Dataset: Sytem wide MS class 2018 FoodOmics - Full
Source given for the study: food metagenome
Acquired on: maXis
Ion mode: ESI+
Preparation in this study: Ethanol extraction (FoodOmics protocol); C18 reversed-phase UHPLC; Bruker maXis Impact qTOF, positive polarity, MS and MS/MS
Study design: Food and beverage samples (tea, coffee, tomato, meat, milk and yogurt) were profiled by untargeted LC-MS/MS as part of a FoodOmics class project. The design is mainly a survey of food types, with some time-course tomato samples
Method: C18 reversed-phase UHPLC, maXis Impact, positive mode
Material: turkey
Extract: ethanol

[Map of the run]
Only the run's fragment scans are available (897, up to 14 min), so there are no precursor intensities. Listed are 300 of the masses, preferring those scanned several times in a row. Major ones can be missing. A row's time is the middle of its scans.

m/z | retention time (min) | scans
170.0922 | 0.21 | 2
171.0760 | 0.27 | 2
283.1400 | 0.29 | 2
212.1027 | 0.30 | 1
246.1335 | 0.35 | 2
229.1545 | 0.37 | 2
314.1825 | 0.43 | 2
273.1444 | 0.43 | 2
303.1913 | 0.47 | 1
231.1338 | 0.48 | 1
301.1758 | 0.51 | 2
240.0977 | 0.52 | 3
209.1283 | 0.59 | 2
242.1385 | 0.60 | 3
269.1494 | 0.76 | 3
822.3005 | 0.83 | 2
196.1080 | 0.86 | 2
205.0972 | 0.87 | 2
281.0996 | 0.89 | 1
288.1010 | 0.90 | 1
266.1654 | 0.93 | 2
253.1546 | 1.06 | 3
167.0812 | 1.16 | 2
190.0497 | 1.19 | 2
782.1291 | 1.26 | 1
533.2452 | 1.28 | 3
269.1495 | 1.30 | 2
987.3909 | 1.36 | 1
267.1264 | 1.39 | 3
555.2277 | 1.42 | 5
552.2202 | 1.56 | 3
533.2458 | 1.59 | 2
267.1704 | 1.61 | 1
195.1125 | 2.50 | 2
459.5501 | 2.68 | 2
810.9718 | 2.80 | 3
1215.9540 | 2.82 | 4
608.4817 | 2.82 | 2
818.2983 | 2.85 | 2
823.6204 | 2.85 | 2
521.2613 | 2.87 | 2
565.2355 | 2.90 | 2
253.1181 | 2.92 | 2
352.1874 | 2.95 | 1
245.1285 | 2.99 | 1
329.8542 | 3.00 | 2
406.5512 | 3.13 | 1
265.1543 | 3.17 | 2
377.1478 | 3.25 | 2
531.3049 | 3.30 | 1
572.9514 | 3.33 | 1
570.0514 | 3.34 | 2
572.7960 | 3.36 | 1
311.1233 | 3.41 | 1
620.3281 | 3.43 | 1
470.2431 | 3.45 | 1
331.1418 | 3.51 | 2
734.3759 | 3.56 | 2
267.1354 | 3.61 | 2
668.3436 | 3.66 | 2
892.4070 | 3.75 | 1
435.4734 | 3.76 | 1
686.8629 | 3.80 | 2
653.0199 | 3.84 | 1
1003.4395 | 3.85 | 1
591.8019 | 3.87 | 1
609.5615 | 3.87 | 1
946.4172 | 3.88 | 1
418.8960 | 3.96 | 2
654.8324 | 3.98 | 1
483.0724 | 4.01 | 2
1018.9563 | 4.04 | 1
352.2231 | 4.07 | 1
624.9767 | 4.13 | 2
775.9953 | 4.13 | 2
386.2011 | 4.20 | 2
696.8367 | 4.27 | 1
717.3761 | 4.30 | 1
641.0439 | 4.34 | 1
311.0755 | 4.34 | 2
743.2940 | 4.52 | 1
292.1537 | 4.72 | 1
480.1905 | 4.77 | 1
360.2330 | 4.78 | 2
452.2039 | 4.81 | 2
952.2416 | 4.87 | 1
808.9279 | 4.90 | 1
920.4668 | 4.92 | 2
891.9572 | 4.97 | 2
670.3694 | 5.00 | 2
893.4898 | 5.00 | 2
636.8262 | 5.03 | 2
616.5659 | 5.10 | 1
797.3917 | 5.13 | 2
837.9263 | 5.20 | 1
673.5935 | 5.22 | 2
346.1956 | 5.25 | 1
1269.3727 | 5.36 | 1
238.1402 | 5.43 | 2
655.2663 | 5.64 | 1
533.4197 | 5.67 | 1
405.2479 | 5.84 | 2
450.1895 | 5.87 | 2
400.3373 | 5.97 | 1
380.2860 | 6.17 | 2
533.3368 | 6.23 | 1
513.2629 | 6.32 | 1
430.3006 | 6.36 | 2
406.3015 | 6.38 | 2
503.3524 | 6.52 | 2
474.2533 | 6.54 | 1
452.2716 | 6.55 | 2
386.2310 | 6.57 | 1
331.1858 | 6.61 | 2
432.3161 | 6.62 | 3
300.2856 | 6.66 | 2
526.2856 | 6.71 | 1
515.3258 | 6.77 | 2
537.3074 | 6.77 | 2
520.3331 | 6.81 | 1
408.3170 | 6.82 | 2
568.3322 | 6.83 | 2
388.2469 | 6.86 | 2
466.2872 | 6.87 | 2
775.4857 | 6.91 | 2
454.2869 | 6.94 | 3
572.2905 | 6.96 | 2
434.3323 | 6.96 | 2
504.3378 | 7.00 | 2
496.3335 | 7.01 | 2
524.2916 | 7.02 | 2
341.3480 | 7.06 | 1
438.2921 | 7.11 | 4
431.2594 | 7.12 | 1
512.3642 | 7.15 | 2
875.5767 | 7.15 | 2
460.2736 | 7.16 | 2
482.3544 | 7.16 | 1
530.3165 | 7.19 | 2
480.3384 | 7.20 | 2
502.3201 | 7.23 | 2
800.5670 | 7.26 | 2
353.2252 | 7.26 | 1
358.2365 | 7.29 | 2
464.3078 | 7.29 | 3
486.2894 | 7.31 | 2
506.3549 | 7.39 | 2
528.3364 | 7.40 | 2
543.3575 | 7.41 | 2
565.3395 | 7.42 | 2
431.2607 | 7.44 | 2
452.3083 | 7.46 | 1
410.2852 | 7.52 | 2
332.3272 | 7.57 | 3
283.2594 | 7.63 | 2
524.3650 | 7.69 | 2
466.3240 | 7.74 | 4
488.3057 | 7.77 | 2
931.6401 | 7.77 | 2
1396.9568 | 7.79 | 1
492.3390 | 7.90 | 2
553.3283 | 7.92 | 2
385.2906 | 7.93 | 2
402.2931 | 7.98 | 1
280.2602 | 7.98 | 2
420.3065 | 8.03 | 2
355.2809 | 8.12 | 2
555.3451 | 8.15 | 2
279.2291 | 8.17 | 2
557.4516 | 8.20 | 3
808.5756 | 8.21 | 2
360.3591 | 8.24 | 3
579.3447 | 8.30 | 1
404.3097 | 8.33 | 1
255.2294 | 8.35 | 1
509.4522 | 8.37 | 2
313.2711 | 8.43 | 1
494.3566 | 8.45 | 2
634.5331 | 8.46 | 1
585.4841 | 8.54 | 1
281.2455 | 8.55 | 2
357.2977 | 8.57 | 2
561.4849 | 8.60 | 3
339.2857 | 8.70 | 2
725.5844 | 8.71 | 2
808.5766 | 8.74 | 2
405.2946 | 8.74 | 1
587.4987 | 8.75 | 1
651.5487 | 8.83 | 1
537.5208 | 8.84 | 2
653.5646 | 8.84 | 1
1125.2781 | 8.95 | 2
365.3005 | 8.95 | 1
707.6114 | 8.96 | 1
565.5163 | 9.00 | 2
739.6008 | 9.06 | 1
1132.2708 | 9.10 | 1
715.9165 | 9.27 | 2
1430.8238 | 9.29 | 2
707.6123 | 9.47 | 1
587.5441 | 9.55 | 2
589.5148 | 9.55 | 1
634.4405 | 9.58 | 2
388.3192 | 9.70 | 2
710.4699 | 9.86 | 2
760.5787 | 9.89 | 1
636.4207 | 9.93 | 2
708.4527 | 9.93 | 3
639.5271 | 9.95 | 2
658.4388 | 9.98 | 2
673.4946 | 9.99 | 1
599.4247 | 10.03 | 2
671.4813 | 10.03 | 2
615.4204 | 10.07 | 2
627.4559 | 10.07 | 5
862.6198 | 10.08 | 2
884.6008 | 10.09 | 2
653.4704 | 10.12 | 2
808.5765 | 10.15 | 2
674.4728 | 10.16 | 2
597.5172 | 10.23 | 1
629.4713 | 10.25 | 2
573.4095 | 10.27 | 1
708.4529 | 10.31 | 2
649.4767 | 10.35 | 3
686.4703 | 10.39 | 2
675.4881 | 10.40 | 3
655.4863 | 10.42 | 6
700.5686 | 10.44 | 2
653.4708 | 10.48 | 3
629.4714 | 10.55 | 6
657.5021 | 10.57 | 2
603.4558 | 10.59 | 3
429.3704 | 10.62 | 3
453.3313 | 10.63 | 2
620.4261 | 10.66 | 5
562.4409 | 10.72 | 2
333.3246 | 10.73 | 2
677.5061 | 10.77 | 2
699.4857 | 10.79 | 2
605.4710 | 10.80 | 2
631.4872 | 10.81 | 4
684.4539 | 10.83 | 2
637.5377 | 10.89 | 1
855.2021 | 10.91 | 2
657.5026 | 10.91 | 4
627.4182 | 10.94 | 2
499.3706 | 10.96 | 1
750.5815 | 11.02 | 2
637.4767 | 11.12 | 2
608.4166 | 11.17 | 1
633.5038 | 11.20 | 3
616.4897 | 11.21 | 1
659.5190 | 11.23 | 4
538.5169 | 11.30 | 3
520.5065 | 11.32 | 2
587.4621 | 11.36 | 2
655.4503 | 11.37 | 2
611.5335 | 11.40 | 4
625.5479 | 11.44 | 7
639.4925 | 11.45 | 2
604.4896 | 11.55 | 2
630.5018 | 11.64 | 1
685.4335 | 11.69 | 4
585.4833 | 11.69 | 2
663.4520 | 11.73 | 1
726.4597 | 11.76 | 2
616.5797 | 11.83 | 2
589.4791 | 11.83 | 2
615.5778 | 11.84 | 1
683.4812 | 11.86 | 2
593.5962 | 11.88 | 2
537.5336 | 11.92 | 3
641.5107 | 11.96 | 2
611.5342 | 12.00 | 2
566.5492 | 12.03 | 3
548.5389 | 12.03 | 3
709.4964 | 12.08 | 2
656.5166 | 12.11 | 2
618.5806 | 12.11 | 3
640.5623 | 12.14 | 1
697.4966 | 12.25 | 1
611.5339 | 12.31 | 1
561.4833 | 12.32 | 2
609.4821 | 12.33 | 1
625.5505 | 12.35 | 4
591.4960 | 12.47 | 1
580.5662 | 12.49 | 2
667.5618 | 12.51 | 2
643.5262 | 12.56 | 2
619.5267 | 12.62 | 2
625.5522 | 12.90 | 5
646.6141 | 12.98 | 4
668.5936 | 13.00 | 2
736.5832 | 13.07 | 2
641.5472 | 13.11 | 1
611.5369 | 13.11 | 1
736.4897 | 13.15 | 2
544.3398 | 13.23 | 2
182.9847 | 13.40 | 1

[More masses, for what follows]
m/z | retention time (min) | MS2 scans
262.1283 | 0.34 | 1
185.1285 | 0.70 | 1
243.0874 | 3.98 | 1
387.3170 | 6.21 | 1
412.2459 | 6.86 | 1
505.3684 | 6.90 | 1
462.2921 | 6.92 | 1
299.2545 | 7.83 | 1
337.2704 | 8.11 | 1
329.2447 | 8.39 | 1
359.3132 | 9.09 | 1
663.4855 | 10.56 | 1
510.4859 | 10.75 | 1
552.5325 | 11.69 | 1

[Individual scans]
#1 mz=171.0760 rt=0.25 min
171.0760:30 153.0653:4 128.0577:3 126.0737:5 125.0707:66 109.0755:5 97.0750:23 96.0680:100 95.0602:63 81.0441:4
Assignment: [M+H]+ of C7H10N2O3; best candidate, uncertain: 1-methyl-5-imidazolelactic acid, Cn1cncc1CC(O)C(=O)O. Likely class: Azoles.
Annotated peaks:
- 81.0441 C4H5N2+ (C3H6O3 lost)
- 95.0602 C5H7N2+ (C2H4O3 lost)
- 97.0750 C5H9N2+ (C2H2O3 lost)
- 109.0755 C6H9N2+ (CH2O3 lost)
- 125.0707 C6H9N2O+ (CH2O2 lost)
- 153.0653 C7H9N2O2+ (H2O lost)
- 171.0760 C7H11N2O3+ (precursor)
Possible structures for C7H10N2O3 [M+H]+ (probability):
- 1-methyl-5-imidazolelactic acid, Cn1cncc1CC(O)C(=O)O, p=0.63
- 2-hydroxy-3-(1-methylimidazol-4-yl)propanoic acid, Cn1cnc(CC(O)C(=O)O)c1, p=0.07
- not listed, p=0.30

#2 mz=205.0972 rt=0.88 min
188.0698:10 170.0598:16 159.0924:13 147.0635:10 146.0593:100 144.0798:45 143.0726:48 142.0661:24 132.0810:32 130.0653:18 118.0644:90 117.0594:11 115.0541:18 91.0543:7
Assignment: [M+H]+, C11H12N2O2, NC(Cc1c[nH]c2ccccc12)C(=O)O, Tryptophan [level 2].
Annotated peaks:
- 91.0543 C7H7+
- 115.0541 C9H7+ (C2H6N2O2 lost)
- 118.0644 C8H8N+ (*c1c[nH]c2ccccc12)
- 130.0653 C9H8N+ indolylmethyl (quinolinium)
- 132.0810 C9H10N+ (*Cc1c[nH]c2ccccc12)
- 144.0798 C10H10N+ (CH3NO2 lost)
- 146.0593 C9H8NO+ (C2H5NO lost)
- 170.0598 C11H8NO+ (H2O + NH3 lost)
- 188.0698 C11H10NO2+ (NH3 lost)

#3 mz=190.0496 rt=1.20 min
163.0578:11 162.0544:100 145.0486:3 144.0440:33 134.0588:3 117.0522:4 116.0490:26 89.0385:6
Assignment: [M+H]+, C10H7NO3, O=C(O)c1cc(=O)c2ccccc2[nH]1, Kynurenic acid [level 2] The isomer 1-oxo-1,2-dihydroisoquinoline-3-carboxylic acid (O=C(O)c1cc2ccccc2c(=O)[nH]1) fits about as well.
Annotated peaks:
- 89.0385 C7H5+
- 116.0490 C8H6N+ (C2H2O3 lost)
- 134.0588 C8H8NO+ (C2O2 lost)
- 144.0440 C9H6NO+ (CH2O2 lost)
- 162.0544 C9H8NO2+ (CO lost)

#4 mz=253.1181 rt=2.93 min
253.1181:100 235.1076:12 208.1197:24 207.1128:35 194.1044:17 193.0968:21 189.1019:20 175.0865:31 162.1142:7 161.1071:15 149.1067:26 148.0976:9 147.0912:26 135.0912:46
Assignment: [M+H]+ of C12H16N2O4; best candidate, uncertain: 3-ethyl-2,5-pyrazinedipropanoic acid, CCc1nc(CCC(=O)O)cnc1CCC(=O)O.
Annotated peaks:
- 135.0912 C8H11N2+
- 147.0912 C9H11N2+
- 149.1067 C9H13N2+
- 161.1071 C10H13N2+ (C2H4O4 lost)
- 175.0865 C10H11N2O+ (C2H6O3 lost)
- 189.1019 C11H13N2O+ (CH2O2 + H2O lost)
- 193.0968 C10H13N2O2+ (C2H4O2 lost)
- 207.1128 C11H15N2O2+ (CH2O2 lost)
- 235.1076 C12H15N2O3+ (H2O lost)
- 253.1181 C12H17N2O4+ (precursor)
Possible structures for C12H16N2O4 [M+H]+ (probability):
- 3-ethyl-2,5-pyrazinedipropanoic acid, CCc1nc(CCC(=O)O)cnc1CCC(=O)O, p=0.56
- Cc1nc(CCC(=O)O)c(C)nc1CCC(=O)O, p=0.11
- not listed, p=0.33

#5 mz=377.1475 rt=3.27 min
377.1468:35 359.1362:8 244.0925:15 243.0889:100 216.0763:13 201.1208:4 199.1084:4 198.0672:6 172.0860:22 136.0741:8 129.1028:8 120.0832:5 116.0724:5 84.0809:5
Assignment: C17H20N4O6, seen as [M+H]+; assigned to Riboflavin, Cc1cc2nc3c(=O)[nH]c(=O)nc-3n(CC(O)C(O)C(O)CO)c2cc1C. Likely class: Pteridines and derivatives.
Annotated peaks:
- 84.0809 C5H10N+
- 136.0741 C8H10NO+
- 172.0860 C10H10N3+
- 201.1208 C9H17N2O3+
- 377.1468 C17H21N4O6+ (precursor)
Possible structures for C17H20N4O6 [M+H]+ (probability):
- Riboflavin, Cc1cc2nc3c(=O)[nH]c(=O)nc-3n(CC(O)C(O)C(O)CO)c2cc1C, p=0.91
- not listed, p=0.09

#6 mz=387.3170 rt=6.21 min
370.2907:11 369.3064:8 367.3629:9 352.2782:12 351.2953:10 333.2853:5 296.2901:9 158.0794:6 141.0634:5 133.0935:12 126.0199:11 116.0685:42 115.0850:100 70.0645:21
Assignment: Tentatively 3-hydroxyhexadecanoyl ornithine, CCCCCCCCCCCCCC(O)CC(=O)NC(CCCN)C(=O)O or a related isomer (C21H42N2O4, [M+H]+). Likely class: Carboxylic acids and derivatives.
Annotated peaks:
- 70.0645 C4H8N+
- 115.0850 C5H11N2O+
- 116.0685 C5H10NO2+
- 141.0634 C6H9N2O2+
- 158.0794 C7H12NO3+
- 296.2901 C19H38NO+ (C2H5NO3 lost)
- 333.2853 C21H37N2O+ (3 H2O lost)
- 351.2953 C21H39N2O2+ (2 H2O lost)
- 352.2782 C21H38NO3+ (H2O + NH3 lost)
- 369.3064 C21H41N2O3+ (H2O lost)
- 370.2907 C21H40NO4+ (NH3 lost)

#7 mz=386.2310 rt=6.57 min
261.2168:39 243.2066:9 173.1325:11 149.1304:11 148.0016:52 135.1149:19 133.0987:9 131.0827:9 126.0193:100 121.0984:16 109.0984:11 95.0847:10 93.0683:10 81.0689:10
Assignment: A weak lead: FA 18:3 amide of taurine, C20H35NO4S, [M+H]+.
Annotated peaks:
- 81.0689 C6H9+
- 93.0683 C7H9+
- 95.0847 C7H11+
- 126.0193 C2H8NO3S+
- 133.0987 C10H13+
- 135.1149 C10H15+
- 149.1304 C11H17+
- 173.1325 C13H17+
- 243.2066 C18H27+
- 261.2168 C18H29O+

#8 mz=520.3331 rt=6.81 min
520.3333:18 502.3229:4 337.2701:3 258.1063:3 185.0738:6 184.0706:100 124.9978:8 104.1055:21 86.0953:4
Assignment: A weak lead: LPC 18:2, C26H50NO7P, [M+H]+.
Annotated peaks:
- 86.0953 C5H12N+
- 104.1055 C5H14NO+
- 124.9978 C2H6O4P+
- 184.0706 C5H15NO4P+
- 502.3229 C26H49NO6P+ (H2O lost)
- 520.3333 C26H51NO7P+ (precursor)

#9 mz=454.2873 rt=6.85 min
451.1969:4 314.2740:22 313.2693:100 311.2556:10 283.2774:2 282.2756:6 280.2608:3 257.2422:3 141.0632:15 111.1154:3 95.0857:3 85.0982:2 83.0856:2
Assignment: lysophosphatidylethanolamine; LPE 16:0; C21H44NO7P; [M+H]+.
Annotated peaks:
- 282.2756 C18H36NO+
- 311.2556 C19H35O3+
- 313.2693 C19H37O3+

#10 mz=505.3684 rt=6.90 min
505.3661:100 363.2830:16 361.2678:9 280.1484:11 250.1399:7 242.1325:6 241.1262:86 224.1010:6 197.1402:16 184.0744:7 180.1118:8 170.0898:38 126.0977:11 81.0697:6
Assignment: Tentatively CCCCCCCCC=CCCCCCCCC(=O)NCCC(=O)NC(Cc1cncn1C)C(=O)O or a related isomer (C28H48N4O4, [M+H]+).
Annotated peaks:
- 81.0697 C6H9+
- 170.0898 C7H12N3O2+
- 180.1118 C9H14N3O+
- 224.1010 C10H14N3O3+
- 241.1262 C10H17N4O3+
- 361.2678 C23H37O3+
- 363.2830 C23H39O3+
- 505.3661 C28H49N4O4+ (precursor)

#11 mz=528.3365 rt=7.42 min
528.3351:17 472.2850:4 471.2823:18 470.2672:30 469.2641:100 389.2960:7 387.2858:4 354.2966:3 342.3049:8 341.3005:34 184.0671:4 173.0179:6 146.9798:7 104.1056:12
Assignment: Probably LPC O-18:2, C26H52NO6P, as [M+Na]+.
Annotated peaks:
- 104.1056 C5H14NO+
- 146.9798 C2H5NaO4P+
- 341.3005 C21H41O3+
- 469.2641 C23H43NaO6P+ (C3H9N lost)
- 471.2823 C23H45NaO6P+ (C3H7N lost)
- 528.3351 C26H52NNaO6P+ (precursor)

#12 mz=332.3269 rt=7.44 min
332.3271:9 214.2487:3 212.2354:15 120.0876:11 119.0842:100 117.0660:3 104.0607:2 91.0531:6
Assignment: [M]+ of C23H42N; probably dodecyl-[(4-ethylphenyl)methyl]-dimethylazanium, CCCCCCCCCCCC[N+](C)(C)Cc1ccc(CC)cc1 or a near isomer.
Annotated peaks:
- 91.0531 C7H7+
- 119.0842 C9H11+
- 212.2354 C14H30N+
- 332.3271 C23H42N+ (precursor)

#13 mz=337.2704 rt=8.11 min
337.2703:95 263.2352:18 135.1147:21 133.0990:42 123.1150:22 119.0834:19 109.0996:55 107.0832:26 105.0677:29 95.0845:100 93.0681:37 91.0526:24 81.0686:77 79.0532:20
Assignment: A weak lead: MG 18:2, C21H38O4, [M+H-H2O]+.
Annotated peaks:
- 79.0532 C6H7+
- 81.0686 C6H9+
- 91.0526 C7H7+
- 93.0681 C7H9+
- 95.0845 C7H11+
- 105.0677 C8H9+
- 107.0832 C8H11+
- 109.0996 C8H13+
- 119.0834 C9H11+
- 123.1150 C9H15+
- 133.0990 C10H13+
- 135.1147 C10H15+
- 263.2352 C18H31O+ (C3H6O2 lost)
- 337.2703 C21H37O3+ (precursor)

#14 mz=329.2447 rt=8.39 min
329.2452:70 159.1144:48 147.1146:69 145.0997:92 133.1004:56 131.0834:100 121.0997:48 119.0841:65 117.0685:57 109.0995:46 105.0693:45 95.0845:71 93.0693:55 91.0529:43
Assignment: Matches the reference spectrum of FA 22:6: C22H32O2, ion [M+H]+.
Annotated peaks:
- 91.0529 C7H7+
- 93.0693 C7H9+
- 95.0845 C7H11+
- 105.0693 C8H9+
- 109.0995 C8H13+
- 117.0685 C9H9+
- 119.0841 C9H11+
- 121.0997 C9H13+
- 131.0834 C10H11+
- 133.1004 C10H13+
- 145.0997 C11H13+
- 147.1146 C11H15+
- 159.1144 C12H15+
- 329.2452 C22H33O2+ (precursor)

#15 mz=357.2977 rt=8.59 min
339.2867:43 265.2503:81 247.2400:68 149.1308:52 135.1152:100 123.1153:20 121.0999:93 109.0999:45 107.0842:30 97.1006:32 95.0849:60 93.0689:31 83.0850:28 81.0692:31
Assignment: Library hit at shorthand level: MG 18:1 | C21H40O4 | [M+H]+. Double-bond position and branching are not determined.
Annotated peaks:
- 81.0692 C6H9+
- 83.0850 C6H11+
- 93.0689 C7H9+
- 95.0849 C7H11+
- 97.1006 C7H13+
- 107.0842 C8H11+
- 109.0999 C8H13+
- 121.0999 C9H13+
- 123.1153 C9H15+
- 135.1152 C10H15+
- 149.1308 C11H17+
- 247.2400 C18H31+
- 265.2503 C18H33O+ (C3H8O3 lost)
- 339.2867 C21H39O3+ (H2O lost)

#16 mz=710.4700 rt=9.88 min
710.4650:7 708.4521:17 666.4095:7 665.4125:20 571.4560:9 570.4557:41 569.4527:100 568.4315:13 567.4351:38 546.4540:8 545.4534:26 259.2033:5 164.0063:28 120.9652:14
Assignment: [M+H]+ of PE 34:5, C39H68NO8P (rule-based lipid annotation).
Annotated peaks:
- 259.2033 C18H27O+
- 545.4534 C35H61O4+
- 569.4527 C37H61O4+
- 665.4125 C37H62O8P+ (C2H7N lost)
- 666.4095 C36H61NO8P+ (C3H8 lost)
- 710.4650 C39H69NO8P+ (precursor)

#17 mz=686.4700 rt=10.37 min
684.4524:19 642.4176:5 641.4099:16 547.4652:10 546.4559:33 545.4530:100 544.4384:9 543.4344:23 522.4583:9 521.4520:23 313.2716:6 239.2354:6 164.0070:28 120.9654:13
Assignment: Level 3: PE 32:3 | C37H68NO8P | [M+H]+.
Annotated peaks:
- 239.2354 C16H31O+
- 313.2716 C19H37O3+
- 521.4520 C33H61O4+
- 543.4344 C35H59O4+
- 545.4530 C35H61O4+
- 547.4652 C35H63O4+
- 641.4099 C35H62O8P+ (C2H7N lost)

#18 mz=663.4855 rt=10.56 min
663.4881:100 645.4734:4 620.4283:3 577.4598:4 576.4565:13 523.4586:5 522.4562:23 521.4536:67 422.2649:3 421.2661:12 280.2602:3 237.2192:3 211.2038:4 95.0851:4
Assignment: Tentatively Topostin D (D640), CCCCCCCCCCCCCC(CC(=O)NCC(=O)NC(CO)C(=O)O)OC(=O)CCCCCCCCCCCC(C)C or a related isomer (C36H68N2O7, [M+Na]+). Likely class: Carboxylic acids and derivatives.
Annotated peaks:
- 95.0851 C7H11+
- 211.2038 C14H27O+
- 421.2661 C21H38N2NaO5+
- 645.4734 C36H66N2NaO6+ (H2O lost)
- 663.4881 C36H68N2NaO7+ (precursor)

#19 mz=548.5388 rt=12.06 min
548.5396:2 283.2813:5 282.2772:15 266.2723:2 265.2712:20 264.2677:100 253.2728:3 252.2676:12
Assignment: Level 3: Cer 18:1;O2/18:0 | C36H71NO3 | [M+H-H2O]+.
Annotated peaks:
- 252.2676 C17H34N+
- 264.2677 C18H34N+
- 282.2772 C18H36NO+
- 548.5396 C36H70NO2+ (precursor)

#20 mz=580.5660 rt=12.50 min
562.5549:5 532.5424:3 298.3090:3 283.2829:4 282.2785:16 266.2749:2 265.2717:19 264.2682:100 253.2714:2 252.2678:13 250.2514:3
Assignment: ceramide; Cer 18:1;O2/19:0; C37H73NO3; [M+H]+.
Annotated peaks:
- 252.2678 C17H34N+
- 264.2682 C18H34N+
- 282.2785 C18H36NO+
- 562.5549 C37H72NO2+ (H2O lost)

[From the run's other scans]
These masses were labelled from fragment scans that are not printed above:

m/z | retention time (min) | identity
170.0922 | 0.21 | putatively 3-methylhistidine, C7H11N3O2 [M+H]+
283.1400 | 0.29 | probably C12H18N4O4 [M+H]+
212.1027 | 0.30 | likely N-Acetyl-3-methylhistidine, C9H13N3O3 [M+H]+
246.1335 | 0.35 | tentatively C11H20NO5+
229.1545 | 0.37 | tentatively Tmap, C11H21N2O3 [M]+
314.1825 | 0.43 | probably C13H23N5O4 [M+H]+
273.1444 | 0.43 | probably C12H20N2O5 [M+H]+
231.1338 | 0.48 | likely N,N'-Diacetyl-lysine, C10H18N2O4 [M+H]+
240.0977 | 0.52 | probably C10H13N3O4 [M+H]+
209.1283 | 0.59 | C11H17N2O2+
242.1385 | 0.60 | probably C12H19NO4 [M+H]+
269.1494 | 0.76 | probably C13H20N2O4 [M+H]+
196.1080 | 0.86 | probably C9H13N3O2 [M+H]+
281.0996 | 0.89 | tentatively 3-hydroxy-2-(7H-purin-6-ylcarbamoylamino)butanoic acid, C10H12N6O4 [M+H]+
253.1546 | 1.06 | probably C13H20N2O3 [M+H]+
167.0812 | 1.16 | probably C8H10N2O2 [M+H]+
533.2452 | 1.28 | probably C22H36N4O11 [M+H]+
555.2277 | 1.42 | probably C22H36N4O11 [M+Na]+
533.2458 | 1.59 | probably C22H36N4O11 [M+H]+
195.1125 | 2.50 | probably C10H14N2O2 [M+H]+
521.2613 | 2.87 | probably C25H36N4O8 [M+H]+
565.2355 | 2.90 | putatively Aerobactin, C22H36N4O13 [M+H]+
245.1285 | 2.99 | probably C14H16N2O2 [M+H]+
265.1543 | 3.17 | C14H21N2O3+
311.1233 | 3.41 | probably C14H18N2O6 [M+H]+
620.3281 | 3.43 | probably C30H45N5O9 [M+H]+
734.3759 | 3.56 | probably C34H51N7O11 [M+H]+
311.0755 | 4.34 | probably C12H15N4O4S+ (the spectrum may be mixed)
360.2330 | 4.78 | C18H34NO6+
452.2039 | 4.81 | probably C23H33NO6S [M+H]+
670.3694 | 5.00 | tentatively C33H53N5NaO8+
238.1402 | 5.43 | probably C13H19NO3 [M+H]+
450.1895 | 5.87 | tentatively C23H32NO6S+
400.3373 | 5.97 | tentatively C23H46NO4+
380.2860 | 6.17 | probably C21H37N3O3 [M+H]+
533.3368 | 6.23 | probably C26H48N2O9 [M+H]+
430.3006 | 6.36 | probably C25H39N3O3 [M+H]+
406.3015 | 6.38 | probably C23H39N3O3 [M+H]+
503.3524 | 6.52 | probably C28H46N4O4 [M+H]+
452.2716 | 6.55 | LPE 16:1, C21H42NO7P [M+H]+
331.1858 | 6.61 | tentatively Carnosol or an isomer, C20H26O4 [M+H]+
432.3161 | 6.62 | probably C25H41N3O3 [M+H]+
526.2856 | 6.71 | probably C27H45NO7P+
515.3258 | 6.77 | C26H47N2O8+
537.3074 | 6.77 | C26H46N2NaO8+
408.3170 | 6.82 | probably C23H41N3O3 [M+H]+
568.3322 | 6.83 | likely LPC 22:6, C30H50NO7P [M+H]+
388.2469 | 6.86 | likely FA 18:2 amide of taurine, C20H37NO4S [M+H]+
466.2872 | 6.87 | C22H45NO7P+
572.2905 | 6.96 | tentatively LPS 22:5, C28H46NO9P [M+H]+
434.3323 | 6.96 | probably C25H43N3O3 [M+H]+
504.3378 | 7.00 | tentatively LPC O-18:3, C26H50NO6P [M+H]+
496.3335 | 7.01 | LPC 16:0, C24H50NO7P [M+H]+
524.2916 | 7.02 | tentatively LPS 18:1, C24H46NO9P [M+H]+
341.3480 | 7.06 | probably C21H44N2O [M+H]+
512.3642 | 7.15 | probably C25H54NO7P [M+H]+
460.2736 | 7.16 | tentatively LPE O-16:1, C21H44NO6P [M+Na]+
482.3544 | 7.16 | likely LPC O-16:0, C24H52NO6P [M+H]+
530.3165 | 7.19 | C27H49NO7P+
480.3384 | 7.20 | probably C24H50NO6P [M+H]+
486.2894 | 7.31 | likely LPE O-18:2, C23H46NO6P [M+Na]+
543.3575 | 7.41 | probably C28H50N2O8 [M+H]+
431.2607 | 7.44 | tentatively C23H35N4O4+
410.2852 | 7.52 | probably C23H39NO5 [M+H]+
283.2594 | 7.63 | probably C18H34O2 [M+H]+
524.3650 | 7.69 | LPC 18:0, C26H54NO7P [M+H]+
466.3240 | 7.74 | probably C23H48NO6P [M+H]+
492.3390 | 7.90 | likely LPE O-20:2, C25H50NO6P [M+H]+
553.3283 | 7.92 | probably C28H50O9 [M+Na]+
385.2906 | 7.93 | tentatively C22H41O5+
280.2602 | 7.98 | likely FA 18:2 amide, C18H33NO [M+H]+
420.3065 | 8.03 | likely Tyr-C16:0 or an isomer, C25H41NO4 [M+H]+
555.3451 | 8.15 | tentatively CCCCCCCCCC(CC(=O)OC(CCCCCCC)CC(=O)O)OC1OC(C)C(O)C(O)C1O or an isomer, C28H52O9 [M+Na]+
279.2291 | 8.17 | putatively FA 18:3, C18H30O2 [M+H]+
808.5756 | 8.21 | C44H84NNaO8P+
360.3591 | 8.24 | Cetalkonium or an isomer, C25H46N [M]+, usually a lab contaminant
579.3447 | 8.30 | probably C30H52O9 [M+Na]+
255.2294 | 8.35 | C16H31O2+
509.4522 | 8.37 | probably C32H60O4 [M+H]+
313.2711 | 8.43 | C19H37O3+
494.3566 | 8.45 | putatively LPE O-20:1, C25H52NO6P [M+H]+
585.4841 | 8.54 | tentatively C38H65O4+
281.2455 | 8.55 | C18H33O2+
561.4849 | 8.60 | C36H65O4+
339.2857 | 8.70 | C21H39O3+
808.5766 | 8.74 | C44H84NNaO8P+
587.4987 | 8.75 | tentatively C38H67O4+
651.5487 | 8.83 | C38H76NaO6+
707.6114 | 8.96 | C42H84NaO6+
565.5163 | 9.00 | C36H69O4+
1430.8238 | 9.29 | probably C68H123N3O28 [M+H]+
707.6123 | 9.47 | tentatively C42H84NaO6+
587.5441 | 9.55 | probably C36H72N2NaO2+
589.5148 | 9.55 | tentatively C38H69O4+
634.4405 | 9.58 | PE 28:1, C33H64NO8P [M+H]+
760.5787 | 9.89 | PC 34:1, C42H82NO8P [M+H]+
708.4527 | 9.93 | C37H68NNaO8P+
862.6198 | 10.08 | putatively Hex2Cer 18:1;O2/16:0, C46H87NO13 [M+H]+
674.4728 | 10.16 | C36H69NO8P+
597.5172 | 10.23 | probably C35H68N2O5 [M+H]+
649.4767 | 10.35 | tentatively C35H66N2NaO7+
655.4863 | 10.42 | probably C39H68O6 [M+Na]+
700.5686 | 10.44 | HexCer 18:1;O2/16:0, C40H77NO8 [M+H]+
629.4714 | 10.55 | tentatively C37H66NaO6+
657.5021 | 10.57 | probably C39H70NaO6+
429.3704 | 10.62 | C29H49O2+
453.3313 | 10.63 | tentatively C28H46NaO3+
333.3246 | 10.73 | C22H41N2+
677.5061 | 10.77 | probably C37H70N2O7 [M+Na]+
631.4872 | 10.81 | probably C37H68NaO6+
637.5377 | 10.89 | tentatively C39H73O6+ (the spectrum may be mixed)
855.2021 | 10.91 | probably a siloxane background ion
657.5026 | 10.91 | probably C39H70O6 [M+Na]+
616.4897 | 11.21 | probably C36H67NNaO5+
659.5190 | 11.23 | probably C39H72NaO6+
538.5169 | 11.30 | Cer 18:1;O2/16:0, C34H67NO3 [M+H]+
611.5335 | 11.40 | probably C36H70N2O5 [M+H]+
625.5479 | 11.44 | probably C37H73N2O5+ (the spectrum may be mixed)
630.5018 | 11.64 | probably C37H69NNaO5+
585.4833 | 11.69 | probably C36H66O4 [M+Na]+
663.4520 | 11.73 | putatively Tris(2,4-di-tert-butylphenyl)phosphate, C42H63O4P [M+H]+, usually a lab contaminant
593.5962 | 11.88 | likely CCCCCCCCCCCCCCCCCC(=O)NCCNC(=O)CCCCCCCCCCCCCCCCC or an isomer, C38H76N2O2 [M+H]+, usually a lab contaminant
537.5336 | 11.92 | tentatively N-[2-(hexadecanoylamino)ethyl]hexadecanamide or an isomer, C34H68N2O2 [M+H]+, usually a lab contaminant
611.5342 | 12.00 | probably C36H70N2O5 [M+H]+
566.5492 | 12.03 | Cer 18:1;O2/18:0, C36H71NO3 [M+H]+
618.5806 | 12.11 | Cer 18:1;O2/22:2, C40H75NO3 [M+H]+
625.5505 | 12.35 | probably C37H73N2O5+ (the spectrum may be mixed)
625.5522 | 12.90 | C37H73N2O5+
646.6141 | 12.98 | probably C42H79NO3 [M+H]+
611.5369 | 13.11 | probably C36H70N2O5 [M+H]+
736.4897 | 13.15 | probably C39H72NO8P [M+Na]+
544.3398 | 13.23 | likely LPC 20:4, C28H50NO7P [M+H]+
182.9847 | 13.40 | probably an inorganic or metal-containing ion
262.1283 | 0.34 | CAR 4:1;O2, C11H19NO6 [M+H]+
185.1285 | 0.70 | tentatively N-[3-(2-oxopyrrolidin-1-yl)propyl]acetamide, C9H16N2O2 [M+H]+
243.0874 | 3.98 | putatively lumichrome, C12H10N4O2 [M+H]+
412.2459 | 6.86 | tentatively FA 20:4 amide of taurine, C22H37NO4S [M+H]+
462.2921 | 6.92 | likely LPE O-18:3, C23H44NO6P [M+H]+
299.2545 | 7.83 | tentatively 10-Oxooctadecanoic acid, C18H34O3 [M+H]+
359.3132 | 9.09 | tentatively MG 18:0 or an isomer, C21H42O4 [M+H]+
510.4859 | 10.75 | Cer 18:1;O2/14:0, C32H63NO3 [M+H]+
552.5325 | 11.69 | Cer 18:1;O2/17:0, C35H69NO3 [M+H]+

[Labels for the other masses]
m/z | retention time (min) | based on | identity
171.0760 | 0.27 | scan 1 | tentatively 1-methyl-5-imidazolelactic acid, C7H10N2O3 [M+H]+
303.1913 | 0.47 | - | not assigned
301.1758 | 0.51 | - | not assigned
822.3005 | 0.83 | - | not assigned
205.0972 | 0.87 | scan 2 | putatively Tryptophan, C11H12N2O2 [M+H]+
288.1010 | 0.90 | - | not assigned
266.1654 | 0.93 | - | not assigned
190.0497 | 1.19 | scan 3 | putatively Kynurenic acid or an isomer, C10H7NO3 [M+H]+
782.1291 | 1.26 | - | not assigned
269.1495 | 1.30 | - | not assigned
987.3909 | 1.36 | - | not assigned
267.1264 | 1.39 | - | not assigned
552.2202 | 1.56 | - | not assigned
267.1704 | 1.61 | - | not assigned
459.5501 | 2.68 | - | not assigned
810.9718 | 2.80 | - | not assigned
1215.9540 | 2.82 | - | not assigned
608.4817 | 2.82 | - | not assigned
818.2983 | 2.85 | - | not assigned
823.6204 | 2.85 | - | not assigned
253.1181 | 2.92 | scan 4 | tentatively 3-ethyl-2,5-pyrazinedipropanoic acid, C12H16N2O4 [M+H]+
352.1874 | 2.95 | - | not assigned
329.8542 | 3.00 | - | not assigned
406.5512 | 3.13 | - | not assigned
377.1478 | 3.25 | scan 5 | Riboflavin, C17H20N4O6 [M+H]+
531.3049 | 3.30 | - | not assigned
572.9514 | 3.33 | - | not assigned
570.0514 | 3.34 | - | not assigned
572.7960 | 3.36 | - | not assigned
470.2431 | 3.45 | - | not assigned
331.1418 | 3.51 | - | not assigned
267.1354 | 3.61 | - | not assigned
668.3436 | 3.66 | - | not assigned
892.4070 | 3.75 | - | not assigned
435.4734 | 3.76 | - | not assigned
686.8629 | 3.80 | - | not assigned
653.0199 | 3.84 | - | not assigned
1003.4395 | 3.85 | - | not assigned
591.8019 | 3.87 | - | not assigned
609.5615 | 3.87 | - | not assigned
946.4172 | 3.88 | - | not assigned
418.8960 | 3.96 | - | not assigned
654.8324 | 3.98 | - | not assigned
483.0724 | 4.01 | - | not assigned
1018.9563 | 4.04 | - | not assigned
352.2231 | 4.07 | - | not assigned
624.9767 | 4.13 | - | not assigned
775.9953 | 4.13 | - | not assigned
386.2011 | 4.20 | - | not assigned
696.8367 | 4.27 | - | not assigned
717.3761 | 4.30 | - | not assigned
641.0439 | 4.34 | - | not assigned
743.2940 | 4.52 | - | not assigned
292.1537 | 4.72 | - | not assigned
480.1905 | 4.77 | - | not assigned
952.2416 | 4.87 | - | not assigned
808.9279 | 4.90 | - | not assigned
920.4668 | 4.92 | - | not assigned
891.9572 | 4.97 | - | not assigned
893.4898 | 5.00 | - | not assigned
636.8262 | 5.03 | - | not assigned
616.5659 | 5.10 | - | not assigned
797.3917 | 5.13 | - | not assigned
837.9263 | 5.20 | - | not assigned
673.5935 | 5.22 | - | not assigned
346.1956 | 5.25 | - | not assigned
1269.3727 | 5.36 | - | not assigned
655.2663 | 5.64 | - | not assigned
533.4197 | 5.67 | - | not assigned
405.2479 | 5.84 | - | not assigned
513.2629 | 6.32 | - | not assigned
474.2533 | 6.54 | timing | probably [M+Na]+ of the molecule that gives 452.2716 (LPE 16:1)
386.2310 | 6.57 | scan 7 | tentatively FA 18:3 amide of taurine, C20H35NO4S [M+H]+
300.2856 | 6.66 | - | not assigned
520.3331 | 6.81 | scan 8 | tentatively LPC 18:2, C26H50NO7P [M+H]+
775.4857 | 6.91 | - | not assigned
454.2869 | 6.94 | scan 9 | LPE 16:0, C21H44NO7P [M+H]+
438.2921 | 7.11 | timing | probably [M+H]+ of the molecule that gives 460.2736 (tentatively LPE O-16:1)
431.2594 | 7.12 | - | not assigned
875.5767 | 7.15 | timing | probably [2M+H]+ of the molecule that gives 460.2736 (tentatively LPE O-16:1)
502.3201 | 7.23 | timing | probably [M+Na]+ of the molecule that gives 480.3384 (C24H50NO6P)
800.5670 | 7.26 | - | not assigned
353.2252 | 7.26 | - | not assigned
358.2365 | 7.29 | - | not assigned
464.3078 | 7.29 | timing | probably [M+H]+ of the molecule that gives 486.2894 (likely LPE O-18:2)
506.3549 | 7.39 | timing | probably [M+H]+ of the molecule that gives 528.3364 (likely LPC O-18:2)
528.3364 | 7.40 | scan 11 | likely LPC O-18:2, C26H52NO6P [M+Na]+
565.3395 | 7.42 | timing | probably [M+Na]+ of the molecule that gives 543.3575 (C28H50N2O8)
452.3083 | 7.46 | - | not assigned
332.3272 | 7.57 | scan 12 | likely dodecyl-[(4-ethylphenyl)methyl]-dimethylazanium or an isomer, C23H42N [M]+, usually a lab contaminant
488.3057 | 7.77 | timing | probably [M+Na]+ of the molecule that gives 466.3240 (C23H48NO6P)
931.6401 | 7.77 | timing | probably [2M+H]+ of the molecule that gives 466.3240 (C23H48NO6P)
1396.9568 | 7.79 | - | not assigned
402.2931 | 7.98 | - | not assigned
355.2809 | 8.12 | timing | probably [M+H]+ of the molecule that gives 337.2704 (tentatively MG 18:2)
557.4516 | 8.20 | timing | probably [2M+H]+ of the molecule that gives 279.2291 (putatively FA 18:3)
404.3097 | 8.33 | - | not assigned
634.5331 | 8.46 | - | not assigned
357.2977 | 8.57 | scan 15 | putatively MG 18:1, C21H40O4 [M+H]+
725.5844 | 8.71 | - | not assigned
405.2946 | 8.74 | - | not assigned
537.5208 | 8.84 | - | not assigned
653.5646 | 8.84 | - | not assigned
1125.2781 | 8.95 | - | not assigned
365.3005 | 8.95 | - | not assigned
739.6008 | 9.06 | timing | probably [2M+Na]+ of the molecule that gives 359.3132 (tentatively MG 18:0 or an isomer)
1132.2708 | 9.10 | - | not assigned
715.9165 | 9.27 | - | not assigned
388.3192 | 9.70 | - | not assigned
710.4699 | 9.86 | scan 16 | PE 34:5, C39H68NO8P [M+H]+
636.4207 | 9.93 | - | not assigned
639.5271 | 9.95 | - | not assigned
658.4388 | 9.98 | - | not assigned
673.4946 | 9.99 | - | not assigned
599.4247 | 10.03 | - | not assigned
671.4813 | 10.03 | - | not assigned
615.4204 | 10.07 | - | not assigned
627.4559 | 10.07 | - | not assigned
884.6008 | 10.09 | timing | probably [M+Na]+ of the molecule that gives 862.6198 (putatively Hex2Cer 18:1;O2/16:0)
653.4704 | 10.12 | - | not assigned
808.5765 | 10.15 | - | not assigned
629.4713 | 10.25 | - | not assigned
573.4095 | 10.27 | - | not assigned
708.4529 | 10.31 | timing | probably [M+Na]+ of the molecule that gives 686.4703 (PE 32:3)
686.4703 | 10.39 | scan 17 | PE 32:3, C37H68NO8P [M+H]+
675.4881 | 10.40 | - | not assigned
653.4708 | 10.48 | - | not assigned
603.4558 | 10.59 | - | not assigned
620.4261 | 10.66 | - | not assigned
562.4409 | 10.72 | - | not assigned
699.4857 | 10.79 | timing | probably [M+2Na-H]+ of the molecule that gives 677.5061 (C37H70N2O7)
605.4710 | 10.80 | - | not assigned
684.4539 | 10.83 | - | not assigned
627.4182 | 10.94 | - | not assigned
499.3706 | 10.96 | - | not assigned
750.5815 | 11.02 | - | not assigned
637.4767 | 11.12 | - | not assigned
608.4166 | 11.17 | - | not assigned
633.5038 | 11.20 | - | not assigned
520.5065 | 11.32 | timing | probably [M+H-H2O]+ of the molecule that gives 538.5169 (Cer 18:1;O2/16:0)
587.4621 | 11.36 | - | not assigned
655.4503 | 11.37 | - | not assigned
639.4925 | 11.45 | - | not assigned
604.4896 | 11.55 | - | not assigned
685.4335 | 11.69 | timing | probably [M+Na]+ of the molecule that gives 663.4520 (putatively Tris(2,4-di-tert-butylphenyl)phosphate), usually a lab contaminant
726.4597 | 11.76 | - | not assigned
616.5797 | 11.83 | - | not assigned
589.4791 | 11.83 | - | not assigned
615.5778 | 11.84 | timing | probably [M+Na]+ of the molecule that gives 593.5962 (C38H76N2O2), usually a lab contaminant
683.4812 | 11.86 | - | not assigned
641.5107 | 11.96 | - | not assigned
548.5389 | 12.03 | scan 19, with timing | probably [M+H-H2O]+ of the molecule that gives 566.5492 (Cer 18:1;O2/18:0)
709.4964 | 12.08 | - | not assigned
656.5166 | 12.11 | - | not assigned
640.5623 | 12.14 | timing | probably [M+Na]+ of the molecule that gives 618.5806 (Cer 18:1;O2/22:2)
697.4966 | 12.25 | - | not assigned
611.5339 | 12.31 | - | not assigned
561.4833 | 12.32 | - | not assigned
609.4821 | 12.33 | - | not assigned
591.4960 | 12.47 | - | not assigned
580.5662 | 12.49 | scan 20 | Cer 18:1;O2/19:0, C37H73NO3 [M+H]+
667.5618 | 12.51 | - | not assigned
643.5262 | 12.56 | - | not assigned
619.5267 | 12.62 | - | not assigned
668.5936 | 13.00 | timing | probably [M+Na]+ of the molecule that gives 646.6141 (C42H79NO3)
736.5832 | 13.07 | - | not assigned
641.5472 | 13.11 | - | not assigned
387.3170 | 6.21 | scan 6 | tentatively 3-hydroxyhexadecanoyl ornithine or an isomer, C21H42N2O4 [M+H]+
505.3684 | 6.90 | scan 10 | tentatively CCCCCCCCC=CCCCCCCCC(=O)NCCC(=O)NC(Cc1cncn1C)C(=O)O or an isomer, C28H48N4O4 [M+H]+
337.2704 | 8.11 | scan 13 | tentatively MG 18:2, C21H38O4 [M+H-H2O]+
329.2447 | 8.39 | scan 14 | putatively FA 22:6, C22H32O2 [M+H]+
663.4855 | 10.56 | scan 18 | tentatively Topostin D (D640) or an isomer, C36H68N2O7 [M+Na]+

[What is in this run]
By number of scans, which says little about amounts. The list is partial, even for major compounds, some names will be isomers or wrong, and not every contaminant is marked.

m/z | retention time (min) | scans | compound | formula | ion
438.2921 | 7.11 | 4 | tentatively LPE O-16:1 | C21H44NO6P | probably [M+H]+
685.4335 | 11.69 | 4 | putatively Tris(2,4-di-tert-butylphenyl)phosphate, usually a lab contaminant | C42H63O4P | probably [M+Na]+
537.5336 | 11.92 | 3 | tentatively N-[2-(hexadecanoylamino)ethyl]hexadecanamide or an isomer, usually a lab contaminant | C34H68N2O2 | [M+H]+
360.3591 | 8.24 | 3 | Cetalkonium or an isomer, usually a lab contaminant | C25H46N | [M]+
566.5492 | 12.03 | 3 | Cer 18:1;O2/18:0 | C36H71NO3 | [M+H]+
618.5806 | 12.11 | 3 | Cer 18:1;O2/22:2 | C40H75NO3 | [M+H]+
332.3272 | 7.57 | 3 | likely dodecyl-[(4-ethylphenyl)methyl]-dimethylazanium or an isomer, usually a lab contaminant | C23H42N | [M]+
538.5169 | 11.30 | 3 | Cer 18:1;O2/16:0 | C34H67NO3 | [M+H]+
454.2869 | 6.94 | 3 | LPE 16:0 | C21H44NO7P | [M+H]+
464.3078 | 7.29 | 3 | likely LPE O-18:2 | C23H46NO6P | probably [M+H]+
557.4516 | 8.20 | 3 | putatively FA 18:3 | C18H30O2 | probably [2M+H]+
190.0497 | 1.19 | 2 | putatively Kynurenic acid or an isomer | C10H7NO3 | [M+H]+
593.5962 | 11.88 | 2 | likely CCCCCCCCCCCCCCCCCC(=O)NCCNC(=O)CCCCCCCCCCCCCCCCC or an isomer, usually a lab contaminant | C38H76N2O2 | [M+H]+
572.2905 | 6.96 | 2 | tentatively LPS 22:5 | C28H46NO9P | [M+H]+
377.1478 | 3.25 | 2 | Riboflavin | C17H20N4O6 | [M+H]+
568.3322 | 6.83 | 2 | likely LPC 22:6 | C30H50NO7P | [M+H]+
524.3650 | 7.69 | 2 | LPC 18:0 | C26H54NO7P | [M+H]+
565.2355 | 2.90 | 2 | putatively Aerobactin | C22H36N4O13 | [M+H]+
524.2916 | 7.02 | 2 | tentatively LPS 18:1 | C24H46NO9P | [M+H]+
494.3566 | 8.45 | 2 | putatively LPE O-20:1 | C25H52NO6P | [M+H]+
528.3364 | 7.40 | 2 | likely LPC O-18:2 | C26H52NO6P | [M+Na]+
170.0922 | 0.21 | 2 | putatively 3-methylhistidine | C7H11N3O2 | [M+H]+
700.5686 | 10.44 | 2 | HexCer 18:1;O2/16:0 | C40H77NO8 | [M+H]+
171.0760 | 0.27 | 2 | tentatively 1-methyl-5-imidazolelactic acid | C7H10N2O3 | [M+H]+
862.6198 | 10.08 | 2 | putatively Hex2Cer 18:1;O2/16:0 | C46H87NO13 | [M+H]+
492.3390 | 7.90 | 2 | likely LPE O-20:2 | C25H50NO6P | [M+H]+
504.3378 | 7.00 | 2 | tentatively LPC O-18:3 | C26H50NO6P | [M+H]+
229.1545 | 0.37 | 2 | tentatively Tmap | C11H21N2O3 | [M]+
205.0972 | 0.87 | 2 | putatively Tryptophan | C11H12N2O2 | [M+H]+
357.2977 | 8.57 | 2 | putatively MG 18:1 | C21H40O4 | [M+H]+
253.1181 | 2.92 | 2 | tentatively 3-ethyl-2,5-pyrazinedipropanoic acid | C12H16N2O4 | [M+H]+
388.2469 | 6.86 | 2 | likely FA 18:2 amide of taurine | C20H37NO4S | [M+H]+
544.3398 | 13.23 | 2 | likely LPC 20:4 | C28H50NO7P | [M+H]+
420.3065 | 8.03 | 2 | likely Tyr-C16:0 or an isomer | C25H41NO4 | [M+H]+
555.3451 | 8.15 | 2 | tentatively CCCCCCCCCC(CC(=O)OC(CCCCCCC)CC(=O)O)OC1OC(C)C(O)C(O)C1O or an isomer | C28H52O9 | [M+Na]+
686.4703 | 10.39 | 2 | PE 32:3 | C37H68NO8P | [M+H]+
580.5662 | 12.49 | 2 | Cer 18:1;O2/19:0 | C37H73NO3 | [M+H]+
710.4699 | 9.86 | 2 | PE 34:5 | C39H68NO8P | [M+H]+
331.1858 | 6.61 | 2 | tentatively Carnosol or an isomer | C20H26O4 | [M+H]+
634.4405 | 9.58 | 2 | PE 28:1 | C33H64NO8P | [M+H]+
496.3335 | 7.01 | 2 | LPC 16:0 | C24H50NO7P | [M+H]+
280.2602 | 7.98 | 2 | likely FA 18:2 amide | C18H33NO | [M+H]+
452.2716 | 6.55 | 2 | LPE 16:1 | C21H42NO7P | [M+H]+
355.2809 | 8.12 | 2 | tentatively MG 18:2 | C21H38O4 | probably [M+H]+
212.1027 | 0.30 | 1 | likely N-Acetyl-3-methylhistidine | C9H13N3O3 | [M+H]+
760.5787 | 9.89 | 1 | PC 34:1 | C42H82NO8P | [M+H]+
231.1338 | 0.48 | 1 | likely N,N'-Diacetyl-lysine | C10H18N2O4 | [M+H]+
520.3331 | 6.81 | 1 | tentatively LPC 18:2 | C26H50NO7P | [M+H]+
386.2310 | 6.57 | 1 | tentatively FA 18:3 amide of taurine | C20H35NO4S | [M+H]+
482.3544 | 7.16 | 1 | likely LPC O-16:0 | C24H52NO6P | [M+H]+
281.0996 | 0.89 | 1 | tentatively 3-hydroxy-2-(7H-purin-6-ylcarbamoylamino)butanoic acid | C10H12N6O4 | [M+H]+
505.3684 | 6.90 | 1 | tentatively CCCCCCCCC=CCCCCCCCC(=O)NCCC(=O)NC(Cc1cncn1C)C(=O)O or an isomer | C28H48N4O4 | [M+H]+
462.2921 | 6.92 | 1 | likely LPE O-18:3 | C23H44NO6P | [M+H]+
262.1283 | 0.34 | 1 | CAR 4:1;O2 | C11H19NO6 | [M+H]+
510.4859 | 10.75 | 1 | Cer 18:1;O2/14:0 | C32H63NO3 | [M+H]+
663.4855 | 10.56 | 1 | tentatively Topostin D (D640) or an isomer | C36H68N2O7 | [M+Na]+
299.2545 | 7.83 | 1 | tentatively 10-Oxooctadecanoic acid | C18H34O3 | [M+H]+
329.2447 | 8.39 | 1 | putatively FA 22:6 | C22H32O2 | [M+H]+
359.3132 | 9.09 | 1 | tentatively MG 18:0 or an isomer | C21H42O4 | [M+H]+
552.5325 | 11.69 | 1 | Cer 18:1;O2/17:0 | C35H69NO3 | [M+H]+
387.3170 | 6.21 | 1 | tentatively 3-hydroxyhexadecanoyl ornithine or an isomer | C21H42N2O4 | [M+H]+
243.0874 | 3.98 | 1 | putatively lumichrome | C12H10N4O2 | [M+H]+
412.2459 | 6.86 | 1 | tentatively FA 20:4 amide of taurine | C22H37NO4S | [M+H]+
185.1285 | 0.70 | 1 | tentatively N-[3-(2-oxopyrrolidin-1-yl)propyl]acetamide | C9H16N2O2 | [M+H]+